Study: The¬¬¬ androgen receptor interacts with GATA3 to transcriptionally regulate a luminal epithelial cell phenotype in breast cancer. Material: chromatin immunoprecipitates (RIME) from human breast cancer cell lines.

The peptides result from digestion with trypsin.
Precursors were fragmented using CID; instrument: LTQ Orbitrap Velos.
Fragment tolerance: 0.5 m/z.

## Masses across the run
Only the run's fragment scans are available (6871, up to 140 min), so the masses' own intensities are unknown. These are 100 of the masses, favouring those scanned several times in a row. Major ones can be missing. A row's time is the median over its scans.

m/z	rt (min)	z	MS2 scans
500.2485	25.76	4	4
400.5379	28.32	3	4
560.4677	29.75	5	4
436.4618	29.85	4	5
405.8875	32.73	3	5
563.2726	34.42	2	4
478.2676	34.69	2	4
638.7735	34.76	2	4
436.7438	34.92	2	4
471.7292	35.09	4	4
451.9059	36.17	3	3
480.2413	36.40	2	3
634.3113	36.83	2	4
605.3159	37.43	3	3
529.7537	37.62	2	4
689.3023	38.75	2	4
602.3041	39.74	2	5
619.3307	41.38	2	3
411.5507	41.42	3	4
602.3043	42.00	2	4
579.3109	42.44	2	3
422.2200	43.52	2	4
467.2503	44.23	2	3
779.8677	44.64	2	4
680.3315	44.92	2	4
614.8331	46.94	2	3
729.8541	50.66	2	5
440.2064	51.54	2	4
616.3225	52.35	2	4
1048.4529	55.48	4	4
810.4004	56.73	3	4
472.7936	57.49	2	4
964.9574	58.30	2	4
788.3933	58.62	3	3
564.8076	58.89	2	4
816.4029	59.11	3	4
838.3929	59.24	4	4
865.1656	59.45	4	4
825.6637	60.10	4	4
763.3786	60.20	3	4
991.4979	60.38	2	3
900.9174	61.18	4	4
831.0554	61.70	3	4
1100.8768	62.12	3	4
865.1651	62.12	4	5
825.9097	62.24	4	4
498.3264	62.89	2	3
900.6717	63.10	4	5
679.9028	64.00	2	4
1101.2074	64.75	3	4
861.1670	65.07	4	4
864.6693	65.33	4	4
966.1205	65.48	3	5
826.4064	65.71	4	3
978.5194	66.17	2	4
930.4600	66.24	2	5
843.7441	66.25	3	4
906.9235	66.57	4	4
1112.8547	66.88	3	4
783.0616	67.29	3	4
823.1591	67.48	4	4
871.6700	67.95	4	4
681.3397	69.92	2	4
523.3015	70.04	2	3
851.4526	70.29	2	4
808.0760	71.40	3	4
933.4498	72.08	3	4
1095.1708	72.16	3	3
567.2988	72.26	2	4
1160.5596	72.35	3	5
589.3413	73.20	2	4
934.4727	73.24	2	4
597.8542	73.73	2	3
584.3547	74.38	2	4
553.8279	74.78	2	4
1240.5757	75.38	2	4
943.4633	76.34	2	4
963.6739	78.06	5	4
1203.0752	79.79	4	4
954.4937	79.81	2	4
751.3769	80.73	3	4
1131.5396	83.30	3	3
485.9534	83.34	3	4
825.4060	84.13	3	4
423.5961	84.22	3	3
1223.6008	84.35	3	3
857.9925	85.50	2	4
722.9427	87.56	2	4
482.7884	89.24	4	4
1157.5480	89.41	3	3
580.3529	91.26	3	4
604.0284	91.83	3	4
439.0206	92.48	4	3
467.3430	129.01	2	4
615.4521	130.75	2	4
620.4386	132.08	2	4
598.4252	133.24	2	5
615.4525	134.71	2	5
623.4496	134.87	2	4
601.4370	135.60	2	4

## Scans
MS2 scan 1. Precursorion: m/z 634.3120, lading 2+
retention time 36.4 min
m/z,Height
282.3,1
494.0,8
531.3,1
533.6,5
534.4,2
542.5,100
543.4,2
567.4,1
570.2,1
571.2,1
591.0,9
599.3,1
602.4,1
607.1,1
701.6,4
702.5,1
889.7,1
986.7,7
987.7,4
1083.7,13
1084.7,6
Leading candidate: SPPPGMGLNQNR
How sure: 0.99
Peak labels: 542.5 (y10 2+), 1083.7 (y10), 591.0 (y11 2+), 494.0 (y9 2+), 986.7 (y9), 1084.7 (y10 13C), 987.7 (y9 13C), 701.6 (y6), 567.4 (b6), 282.3 (b3), 702.5 (y6 13C)

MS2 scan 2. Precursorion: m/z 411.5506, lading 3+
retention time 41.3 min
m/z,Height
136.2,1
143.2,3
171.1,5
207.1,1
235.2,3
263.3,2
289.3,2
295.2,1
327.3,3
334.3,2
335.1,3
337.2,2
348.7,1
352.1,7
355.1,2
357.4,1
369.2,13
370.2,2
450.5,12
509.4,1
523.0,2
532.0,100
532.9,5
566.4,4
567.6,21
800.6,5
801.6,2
Leading candidate: VAYVSFGPHAGK
How sure: 0.99
Peak labels: 532.0 (y10 2+), 567.6 (y11 2+), 450.5 (y9 2+), 171.1 (b2), 800.6 (y8), 566.4 (y6), 143.2 (a2), 355.1 (y10 3+), 523.0 (y10-H2O 2+), 801.6 (y8 13C)

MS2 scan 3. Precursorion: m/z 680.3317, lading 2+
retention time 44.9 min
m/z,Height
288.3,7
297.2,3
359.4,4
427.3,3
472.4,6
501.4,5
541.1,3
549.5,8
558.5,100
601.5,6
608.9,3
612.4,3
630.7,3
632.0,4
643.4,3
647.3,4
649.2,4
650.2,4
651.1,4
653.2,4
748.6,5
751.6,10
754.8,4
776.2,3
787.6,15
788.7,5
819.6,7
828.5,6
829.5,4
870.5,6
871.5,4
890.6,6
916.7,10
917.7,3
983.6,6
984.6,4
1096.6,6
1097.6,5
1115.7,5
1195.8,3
Leading candidate: QGEEEDAEIIVK
How sure: 0.90
Peak labels: 787.6 (y7), 916.7 (y8), 472.4 (y4), 983.6 (b9-H2O), 601.5 (y5), 1096.6 (b10-H2O), 870.5 (b8-H2O), 788.7 (y7 13C), 984.6 (b9-H2O 13C), 359.4 (y3), 427.3 (b4-NH3), 297.2 (b3-H2O), 1195.8 (b11-H2O), 917.7 (y8 13C)

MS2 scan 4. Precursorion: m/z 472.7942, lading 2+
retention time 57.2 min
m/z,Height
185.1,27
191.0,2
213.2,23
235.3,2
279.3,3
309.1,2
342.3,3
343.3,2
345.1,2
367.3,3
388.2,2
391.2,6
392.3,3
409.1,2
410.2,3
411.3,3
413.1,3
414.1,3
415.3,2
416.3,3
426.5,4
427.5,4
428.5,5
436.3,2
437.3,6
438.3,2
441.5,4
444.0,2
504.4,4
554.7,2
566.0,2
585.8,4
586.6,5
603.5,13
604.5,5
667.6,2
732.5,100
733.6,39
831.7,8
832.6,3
Leading candidate: IVEVLLMK
How sure: 0.99
Peak labels: 732.5 (y6), 733.6 (y6 13C), 185.1 (a2), 213.2 (b2), 603.5 (y5), 831.7 (y7), 391.2 (y3), 604.5 (y5 13C), 504.4 (y4), 441.5 (b4), 342.3 (b3), 416.3 (y7 2+), 832.6 (y7 13C), 667.6 (b6)

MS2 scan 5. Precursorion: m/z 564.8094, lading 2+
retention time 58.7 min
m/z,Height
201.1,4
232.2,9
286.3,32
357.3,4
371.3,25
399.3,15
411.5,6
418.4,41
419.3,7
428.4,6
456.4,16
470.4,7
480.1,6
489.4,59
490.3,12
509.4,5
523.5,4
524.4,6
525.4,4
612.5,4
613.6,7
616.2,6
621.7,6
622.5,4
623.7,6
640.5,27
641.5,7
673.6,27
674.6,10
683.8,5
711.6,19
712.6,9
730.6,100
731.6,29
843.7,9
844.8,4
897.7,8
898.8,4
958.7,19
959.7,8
Leading candidate: VADIGLAAWGR
How sure: 0.99
Peak labels: 730.6 (y7), 489.4 (y4), 418.4 (y3), 286.3 (b3), 731.6 (y7 13C), 673.6 (y6), 640.5 (b7), 371.3 (a4), 711.6 (b8), 958.7 (y9), 456.4 (b5), 399.3 (b4), 490.3 (y4 13C), 674.6 (y6 13C), 843.7 (y8), 232.2 (y2), 712.6 (b8 13C), 897.7 (b9), 959.7 (y9 13C), 419.3 (y3 13C), 641.5 (b7 13C), 480.1 (y9 2+), 428.4 (a5), 898.8 (b9 13C), 612.5 (a7), 844.8 (y8 13C)

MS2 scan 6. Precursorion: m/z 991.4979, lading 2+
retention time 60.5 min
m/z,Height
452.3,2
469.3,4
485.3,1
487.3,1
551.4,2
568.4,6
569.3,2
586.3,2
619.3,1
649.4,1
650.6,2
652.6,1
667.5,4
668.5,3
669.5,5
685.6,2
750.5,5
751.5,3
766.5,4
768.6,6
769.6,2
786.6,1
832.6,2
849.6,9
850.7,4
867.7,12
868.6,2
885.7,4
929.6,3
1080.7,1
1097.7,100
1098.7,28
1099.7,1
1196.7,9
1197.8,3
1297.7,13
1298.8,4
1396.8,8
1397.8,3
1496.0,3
Leading candidate: TVTNAVVTVPAYFNDSQR
How sure: 0.90
Peak labels: 1097.7 (y9), 1098.7 (y9 13C), 1297.7 (y11), 867.7 (b9-H2O), 1196.7 (y10), 1396.8 (y12), 768.6 (b8-H2O), 568.4 (b6-H2O), 667.5 (b7-H2O), 1298.8 (y11 13C), 885.7 (b9), 469.3 (b5-H2O), 766.5 (y6), 1197.8 (y10 13C), 1397.8 (y12 13C), 929.6 (y7), 1496.0 (y13), 685.6 (b7), 569.3 (b6-H2O 13C), 786.6 (b8)

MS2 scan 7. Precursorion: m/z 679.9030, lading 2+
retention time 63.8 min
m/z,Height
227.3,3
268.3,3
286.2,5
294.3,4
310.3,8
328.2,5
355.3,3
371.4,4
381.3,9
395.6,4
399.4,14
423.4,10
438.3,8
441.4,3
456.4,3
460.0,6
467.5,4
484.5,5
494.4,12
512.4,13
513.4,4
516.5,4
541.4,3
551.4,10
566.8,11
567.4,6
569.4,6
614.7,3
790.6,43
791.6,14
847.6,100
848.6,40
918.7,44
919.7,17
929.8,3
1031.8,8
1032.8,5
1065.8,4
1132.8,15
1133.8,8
Leading candidate: IITLAGPTNAIFK
How sure: 0.99
Peak labels: 847.6 (y8), 918.7 (y9), 790.6 (y7), 848.6 (y8 13C), 919.7 (y9 13C), 1132.8 (y11), 791.6 (y7 13C), 512.4 (b5), 494.4 (b5-H2O), 566.8 (y11 2+), 551.4 (b6-H2O), 423.4 (b4-H2O), 310.3 (b3-H2O), 1133.8 (y11 13C), 1031.8 (y10), 569.4 (b6), 460.0 (y9 2+), 484.5 (a5), 1032.8 (y10 13C), 513.4 (b5 13C), 516.5 (y10 2+), 294.3 (y2), 1065.8 (b11), 227.3 (b2), 441.4 (b4)

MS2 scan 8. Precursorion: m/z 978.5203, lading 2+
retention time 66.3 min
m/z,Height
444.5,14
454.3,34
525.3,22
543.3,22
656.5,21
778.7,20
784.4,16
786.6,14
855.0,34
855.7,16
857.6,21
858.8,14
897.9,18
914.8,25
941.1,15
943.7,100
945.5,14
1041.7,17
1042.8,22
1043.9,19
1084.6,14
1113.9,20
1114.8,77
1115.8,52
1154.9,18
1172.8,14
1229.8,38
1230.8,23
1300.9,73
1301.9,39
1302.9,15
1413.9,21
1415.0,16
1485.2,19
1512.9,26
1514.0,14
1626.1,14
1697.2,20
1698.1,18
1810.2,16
Leading candidate: ASLEAAIADAEQRGELAIK
How sure: 0.99
Peak labels: 1114.8 (y10), 1300.9 (y12), 1115.8 (y10 13C), 1301.9 (y12 13C), 1229.8 (y11), 454.3 (b5-H2O), 1512.9 (b15), 914.8 (y8), 1230.8 (y11 13C), 1042.8 (b11), 525.3 (b6-H2O), 543.3 (b6), 656.5 (b7), 1413.9 (y13), 1697.2 (b17), 778.7 (y15 2+), 1485.2 (y14), 1698.1 (b17 13C), 897.9 (y8-NH3), 1810.2 (b18), 1415.0 (y13 13C), 444.5 (y4), 786.6 (y7), 1514.0 (b15 13C), 1626.1 (b16)

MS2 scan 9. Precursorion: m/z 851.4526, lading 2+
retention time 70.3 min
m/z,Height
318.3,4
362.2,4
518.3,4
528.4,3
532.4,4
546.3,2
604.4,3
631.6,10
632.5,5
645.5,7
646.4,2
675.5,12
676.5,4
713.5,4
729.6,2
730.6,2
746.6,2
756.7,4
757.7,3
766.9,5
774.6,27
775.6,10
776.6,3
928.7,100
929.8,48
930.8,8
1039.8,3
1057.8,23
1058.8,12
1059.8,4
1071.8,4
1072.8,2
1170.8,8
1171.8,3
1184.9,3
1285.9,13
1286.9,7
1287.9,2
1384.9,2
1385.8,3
Leading candidate: AVFVDLEPTVIDEVR
How sure: 0.99
Peak labels: 928.7 (y8), 929.8 (y8 13C), 774.6 (b7), 1057.8 (y9), 1285.9 (y11), 1058.8 (y9 13C), 631.6 (y5), 775.6 (b7 13C), 1170.8 (y10), 645.5 (b6), 1286.9 (y11 13C), 632.5 (y5 13C), 518.3 (y4), 756.7 (b7-H2O), 1071.8 (b10), 318.3 (b3), 713.5 (y6-NH3), 532.4 (b5), 1039.8 (y9-H2O), 1171.8 (y10 13C), 1184.9 (b11), 730.6 (y6), 646.4 (b6 13C), 746.6 (a7), 1384.9 (y12), 1072.8 (b10 13C)

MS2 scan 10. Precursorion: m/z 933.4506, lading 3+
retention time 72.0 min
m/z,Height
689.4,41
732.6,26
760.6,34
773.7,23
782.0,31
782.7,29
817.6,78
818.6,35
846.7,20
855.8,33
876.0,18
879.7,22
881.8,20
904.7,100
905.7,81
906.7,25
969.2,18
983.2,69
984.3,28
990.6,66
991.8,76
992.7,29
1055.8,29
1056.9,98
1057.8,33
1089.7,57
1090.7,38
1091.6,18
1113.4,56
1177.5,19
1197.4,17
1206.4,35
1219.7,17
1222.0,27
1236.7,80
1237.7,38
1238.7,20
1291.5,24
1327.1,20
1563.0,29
Leading candidate: SGPFGQIFRPDNFVFGQSGAGNNWAK
How sure: 0.99
Peak labels: 904.7 (y9), 1056.9 (y19 2+), 1236.7 (y12), 817.6 (y8), 991.8 (b18 2+), 983.2 (y18 2+), 990.6 (b9), 1089.7 (y11), 1113.4 (y20 2+), 689.4 (y6), 1090.7 (y11 13C), 1237.7 (y12 13C), 818.6 (y8 13C), 760.6 (y7), 855.8 (b15 2+), 782.0 (b14 2+), 1563.0 (b14), 1055.8 (b20 2+), 732.6 (b13 2+), 1291.5 (b24 2+), 846.7 (b15-H2O 2+), 1327.1 (b25 2+), 1177.5 (y21 2+), 1219.7 (y12-NH3)

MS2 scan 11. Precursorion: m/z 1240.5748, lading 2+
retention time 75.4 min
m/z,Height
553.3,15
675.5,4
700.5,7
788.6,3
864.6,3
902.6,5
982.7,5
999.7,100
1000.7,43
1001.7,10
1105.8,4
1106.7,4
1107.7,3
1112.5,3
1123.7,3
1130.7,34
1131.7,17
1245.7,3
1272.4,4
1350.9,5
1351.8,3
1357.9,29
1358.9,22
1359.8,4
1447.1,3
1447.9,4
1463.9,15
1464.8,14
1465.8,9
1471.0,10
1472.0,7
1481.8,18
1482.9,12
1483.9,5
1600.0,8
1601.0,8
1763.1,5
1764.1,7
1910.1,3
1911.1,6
Leading candidate: EQQNAFYEILNMPNLNEEQR
How sure: 0.99
Peak labels: 999.7 (y8), 1000.7 (y8 13C), 1130.7 (y9), 1357.9 (y11), 1358.9 (y11 13C), 1481.8 (b12), 1131.7 (y9 13C), 1463.9 (b12-H2O), 1482.9 (b12 13C), 1471.0 (y12), 1600.0 (y13), 1601.0 (y13 13C), 1472.0 (y12 13C), 700.5 (b6-H2O), 1350.9 (b11), 1763.1 (y14), 902.6 (y7), 675.5 (y5), 1106.7 (b9-NH3), 1105.8 (b9-H2O), 1107.7 (b9-NH3 13C), 1112.5 (y18 2+), 1351.8 (b11 13C), 864.6 (b7-NH3), 1910.1 (y15), 1123.7 (b9), 788.6 (y6)

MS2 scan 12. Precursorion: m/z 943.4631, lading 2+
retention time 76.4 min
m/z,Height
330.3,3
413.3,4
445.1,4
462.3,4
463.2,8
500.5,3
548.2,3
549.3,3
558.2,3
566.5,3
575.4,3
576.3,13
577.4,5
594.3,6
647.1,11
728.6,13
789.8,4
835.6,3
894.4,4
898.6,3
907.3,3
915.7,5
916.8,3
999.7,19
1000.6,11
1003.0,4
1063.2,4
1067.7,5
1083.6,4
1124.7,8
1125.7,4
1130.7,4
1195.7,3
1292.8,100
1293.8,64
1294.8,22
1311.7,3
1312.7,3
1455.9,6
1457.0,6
Leading candidate: TDITYPAGFMDVISIDK
How sure: 0.99
Peak labels: 1292.8 (y12), 1293.8 (y12 13C), 728.6 (y13 2+), 576.3 (b5-H2O), 647.1 (y12 2+), 1124.7 (y10), 594.3 (b5), 1457.0 (y13 13C), 1455.9 (y13), 1067.7 (y9), 1125.7 (y10 13C), 462.3 (y4), 413.3 (b4-H2O), 566.5 (a5), 1195.7 (y11), 1311.7 (b12), 330.3 (b3), 575.4 (y5), 835.6 (y15 2+), 1312.7 (b12 13C)

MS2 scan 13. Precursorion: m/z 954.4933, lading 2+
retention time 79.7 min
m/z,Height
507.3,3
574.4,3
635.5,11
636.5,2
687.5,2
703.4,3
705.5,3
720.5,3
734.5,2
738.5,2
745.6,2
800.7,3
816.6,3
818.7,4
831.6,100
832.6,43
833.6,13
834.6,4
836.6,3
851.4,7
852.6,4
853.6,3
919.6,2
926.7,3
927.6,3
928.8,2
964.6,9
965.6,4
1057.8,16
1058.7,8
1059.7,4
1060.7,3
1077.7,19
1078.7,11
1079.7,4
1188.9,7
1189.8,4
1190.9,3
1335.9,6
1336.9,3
Leading candidate: LAMQEFMILPVGAANFR
How sure: 0.99
Peak labels: 831.6 (y8), 832.6 (y8 13C), 1077.7 (b9), 1057.8 (y10), 635.5 (y6), 1078.7 (b9 13C), 964.6 (b8), 1058.7 (y10 13C), 1188.9 (y11), 851.4 (b7), 1335.9 (y12), 852.6 (b7 13C), 1189.8 (y11 13C), 965.6 (b8 13C), 926.7 (y9-H2O), 507.3 (y4), 703.4 (b6-NH3), 720.5 (b6), 1336.9 (y12 13C), 734.5 (y7), 636.5 (y6 13C)

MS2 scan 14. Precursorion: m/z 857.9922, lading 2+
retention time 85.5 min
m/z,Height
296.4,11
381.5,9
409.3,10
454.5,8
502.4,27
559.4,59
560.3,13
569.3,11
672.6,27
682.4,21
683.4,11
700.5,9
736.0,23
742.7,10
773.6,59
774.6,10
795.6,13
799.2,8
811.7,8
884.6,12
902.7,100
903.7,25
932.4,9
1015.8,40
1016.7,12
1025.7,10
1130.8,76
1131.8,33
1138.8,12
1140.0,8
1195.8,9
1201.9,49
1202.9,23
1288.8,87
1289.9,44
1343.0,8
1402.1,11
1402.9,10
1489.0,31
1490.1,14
Leading candidate: ILSISADIETIGEILK
How sure: 0.99
Peak labels: 902.7 (y8), 1288.8 (y12), 1130.8 (y10), 559.4 (y5), 773.6 (y7), 1201.9 (y11), 1289.9 (y12 13C), 1015.8 (y9), 1131.8 (y10 13C), 1489.0 (y14), 502.4 (y4), 672.6 (y6), 903.7 (y8 13C), 1202.9 (y11 13C), 682.4 (b7-H2O), 1490.1 (y14 13C), 795.6 (b8-H2O), 560.3 (y5 13C), 1016.7 (y9 13C), 1138.8 (b11-H2O), 1402.1 (y13), 683.4 (b7-H2O 13C), 296.4 (b3-H2O), 1025.7 (b10-H2O), 774.6 (y7 13C), 1402.9 (y13 13C), 1195.8 (b12-H2O), 700.5 (b7), 1140.0 (b11-H2O 13C), 1343.0 (b13)

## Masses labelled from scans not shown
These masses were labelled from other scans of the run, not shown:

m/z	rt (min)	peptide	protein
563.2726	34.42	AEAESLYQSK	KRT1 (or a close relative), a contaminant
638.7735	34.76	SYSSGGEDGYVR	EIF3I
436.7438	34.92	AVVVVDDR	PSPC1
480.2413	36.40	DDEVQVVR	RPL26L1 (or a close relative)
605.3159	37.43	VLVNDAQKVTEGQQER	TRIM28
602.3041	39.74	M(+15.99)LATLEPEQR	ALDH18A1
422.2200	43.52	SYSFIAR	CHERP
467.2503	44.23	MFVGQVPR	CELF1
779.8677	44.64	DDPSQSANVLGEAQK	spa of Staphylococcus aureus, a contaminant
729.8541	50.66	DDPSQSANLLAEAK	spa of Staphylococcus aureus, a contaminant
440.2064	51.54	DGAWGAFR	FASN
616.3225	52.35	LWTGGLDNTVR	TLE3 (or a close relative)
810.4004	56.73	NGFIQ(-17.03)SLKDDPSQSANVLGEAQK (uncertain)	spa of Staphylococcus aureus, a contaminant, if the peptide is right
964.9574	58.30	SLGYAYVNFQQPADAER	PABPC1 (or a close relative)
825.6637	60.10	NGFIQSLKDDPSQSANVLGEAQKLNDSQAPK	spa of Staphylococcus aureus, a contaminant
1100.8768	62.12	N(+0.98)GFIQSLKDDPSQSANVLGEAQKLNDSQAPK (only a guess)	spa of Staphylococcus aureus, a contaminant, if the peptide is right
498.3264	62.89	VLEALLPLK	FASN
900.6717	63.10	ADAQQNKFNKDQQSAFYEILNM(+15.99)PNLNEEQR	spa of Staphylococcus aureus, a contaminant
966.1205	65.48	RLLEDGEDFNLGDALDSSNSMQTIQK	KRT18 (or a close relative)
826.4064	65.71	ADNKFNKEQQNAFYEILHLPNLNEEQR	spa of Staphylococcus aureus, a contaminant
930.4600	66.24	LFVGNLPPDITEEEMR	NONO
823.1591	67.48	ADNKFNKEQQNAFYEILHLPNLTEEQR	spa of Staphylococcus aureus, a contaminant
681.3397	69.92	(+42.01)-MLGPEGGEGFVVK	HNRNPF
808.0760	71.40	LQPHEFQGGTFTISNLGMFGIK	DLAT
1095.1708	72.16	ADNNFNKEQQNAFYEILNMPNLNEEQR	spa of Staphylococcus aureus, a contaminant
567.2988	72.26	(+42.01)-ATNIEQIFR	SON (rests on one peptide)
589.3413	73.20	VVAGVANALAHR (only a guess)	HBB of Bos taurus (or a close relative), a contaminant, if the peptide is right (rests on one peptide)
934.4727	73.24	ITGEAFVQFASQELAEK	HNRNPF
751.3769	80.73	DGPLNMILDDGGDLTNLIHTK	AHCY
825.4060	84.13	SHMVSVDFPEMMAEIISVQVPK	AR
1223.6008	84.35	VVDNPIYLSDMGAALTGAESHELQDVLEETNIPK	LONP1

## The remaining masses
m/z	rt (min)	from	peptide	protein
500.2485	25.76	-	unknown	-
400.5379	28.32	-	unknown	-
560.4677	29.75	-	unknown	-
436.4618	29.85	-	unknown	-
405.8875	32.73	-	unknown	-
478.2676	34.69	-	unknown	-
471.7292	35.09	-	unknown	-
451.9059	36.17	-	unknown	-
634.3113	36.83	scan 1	SPPPGMGLNQNR	SFPQ
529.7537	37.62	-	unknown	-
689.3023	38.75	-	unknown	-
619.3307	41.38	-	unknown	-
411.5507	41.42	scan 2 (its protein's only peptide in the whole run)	VAYVSFGPHAGK	RPL14 (rests on one peptide)
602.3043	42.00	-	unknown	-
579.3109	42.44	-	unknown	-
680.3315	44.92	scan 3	QGEEEDAEIIVK	PUF60
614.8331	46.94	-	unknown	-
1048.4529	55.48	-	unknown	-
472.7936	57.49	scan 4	IVEVLLMK	RBMX (or a close relative)
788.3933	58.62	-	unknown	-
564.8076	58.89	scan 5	VADIGLAAWGR	AHCY
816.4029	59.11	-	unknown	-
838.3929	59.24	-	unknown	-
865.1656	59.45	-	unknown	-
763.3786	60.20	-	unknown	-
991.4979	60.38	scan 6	TVTNAVVTVPAYFNDSQR	HSPA8
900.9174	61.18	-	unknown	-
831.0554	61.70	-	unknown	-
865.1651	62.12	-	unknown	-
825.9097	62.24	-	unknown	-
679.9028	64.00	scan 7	IITLAGPTNAIFK	PCBP2
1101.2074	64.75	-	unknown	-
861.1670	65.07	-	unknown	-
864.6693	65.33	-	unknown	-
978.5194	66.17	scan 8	ASLEAAIADAEQRGELAIK	KRT8 (or a close relative)
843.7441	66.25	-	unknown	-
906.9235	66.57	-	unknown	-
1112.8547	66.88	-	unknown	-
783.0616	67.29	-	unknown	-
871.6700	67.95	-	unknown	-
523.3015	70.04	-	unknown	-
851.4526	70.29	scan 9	AVFVDLEPTVIDEVR	TUBA1B (or a close relative)
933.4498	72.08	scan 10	SGPFGQIFRPDNFVFGQSGAGNNWAK	TUBB (or a close relative)
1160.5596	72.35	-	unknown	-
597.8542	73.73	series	probably an ethoxylated polymer, one of a series 44.026 Da apart in neutral mass	-
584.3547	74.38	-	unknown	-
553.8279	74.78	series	probably an ethoxylated polymer, one of a series 44.026 Da apart in neutral mass	-
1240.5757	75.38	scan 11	EQQNAFYEILNMPNLNEEQR	spa of Staphylococcus aureus, a contaminant
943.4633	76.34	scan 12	TDITYPAGFMDVISIDK	RPS4X
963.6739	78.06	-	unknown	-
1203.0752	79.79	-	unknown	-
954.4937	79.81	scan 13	LAMQEFMILPVGAANFR	ENO1
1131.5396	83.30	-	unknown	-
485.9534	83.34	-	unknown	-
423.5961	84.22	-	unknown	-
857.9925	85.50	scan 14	ILSISADIETIGEILK	HNRNPK
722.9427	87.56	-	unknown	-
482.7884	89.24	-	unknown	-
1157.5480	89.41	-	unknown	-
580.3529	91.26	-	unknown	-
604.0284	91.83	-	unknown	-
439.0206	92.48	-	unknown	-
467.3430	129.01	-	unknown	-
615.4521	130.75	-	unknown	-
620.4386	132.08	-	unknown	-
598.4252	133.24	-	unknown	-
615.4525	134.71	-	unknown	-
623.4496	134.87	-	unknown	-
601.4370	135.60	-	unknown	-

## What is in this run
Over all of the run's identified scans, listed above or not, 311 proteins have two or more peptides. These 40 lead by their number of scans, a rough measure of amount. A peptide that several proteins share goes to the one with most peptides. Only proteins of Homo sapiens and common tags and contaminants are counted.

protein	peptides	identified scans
Immunoglobulin G-binding protein A (spa, P38507, Staphylococcus aureus), a common contaminant	56	261
Keratin, type I cytoskeletal 18 (KRT18, P05783)	34	126
Keratin, type II cytoskeletal 8 (KRT8, P05787)	34	110
Fatty acid synthase (FASN, P49327)	33	65
Heterogeneous nuclear ribonucleoprotein M (HNRNPM, P52272)	22	57
Androgen receptor (AR, P10275)	18	56
Heterogeneous nuclear ribonucleoprotein K (HNRNPK, P61978)	17	51
Delta-1-pyrroline-5-carboxylate synthase (ALDH18A1, P54886)	22	50
Non-POU domain-containing octamer-binding protein (NONO, Q15233)	16	46
Transcription intermediary factor 1-beta (TRIM28, Q13263)	17	43
Splicing factor, proline- and glutamine-rich (SFPQ, P23246)	19	42
Heterogeneous nuclear ribonucleoproteins A2/B1 (HNRNPA2B1, P22626)	15	41
Plectin (PLEC, Q15149)	24	40
ATP-dependent RNA helicase A (DHX9, Q08211)	21	40
Heterogeneous nuclear ribonucleoprotein U (HNRNPU, Q00839)	17	38
Heat shock protein HSP 90-beta (HSP90AB1, P08238)	17	38
Heterogeneous nuclear ribonucleoprotein F (HNRNPF, P52597)	12	38
Epiplakin (EPPK1, P58107)	20	34
Keratin, type I cytoskeletal 9 (KRT9, P35527), a common contaminant	16	34
Heat shock cognate 71 kDa protein (HSPA8, P11142)	14	33
Far upstream element-binding protein 2 (KHSRP, Q92945)	14	31
Albumin (ALB, P02769, Bos taurus), a common contaminant	13	31
Keratin, type II cytoskeletal 1 (KRT1, P04264), a common contaminant	14	30
Poly [ADP-ribose] polymerase 1 (PARP1, P09874)	16	29
RNA-binding motif protein, X chromosome (RBMX, P38159)	12	29
Matrin-3 (MATR3, P43243)	12	29
X-ray repair cross-complementing protein 6 (XRCC6, P12956)	11	29
Polyadenylate-binding protein 1 (PABPC1, P11940)	13	28
Dihydrolipoyllysine-residue acetyltransferase component of pyruvate dehydrogenase complex, mitochondrial (DLAT, P10515)	11	28
SWI/SNF complex subunit SMARCC2 (SMARCC2, Q8TAQ2)	15	27
Probable ATP-dependent RNA helicase DDX5 (DDX5, P17844)	11	27
Tubulin beta chain (TUBB, P07437)	11	27
Keratin, type I cytoskeletal 10 (KRT10, P13645), a common contaminant	10	26
Heterogeneous nuclear ribonucleoproteins C1/C2 (HNRNPC, P07910)	13	25
Probable ATP-dependent RNA helicase DDX17 (DDX17, Q92841)	13	25
Tubulin alpha-1B chain (TUBA1B, P68363) (or a close relative)	9	25
Glycogen [starch] synthase, muscle (GYS1, P13807)	12	23
X-ray repair cross-complementing protein 5 (XRCC5, P13010)	11	23
Heterogeneous nuclear ribonucleoprotein A3 (HNRNPA3, P51991)	11	23
DNA-dependent protein kinase catalytic subunit (PRKDC, P78527)	16	22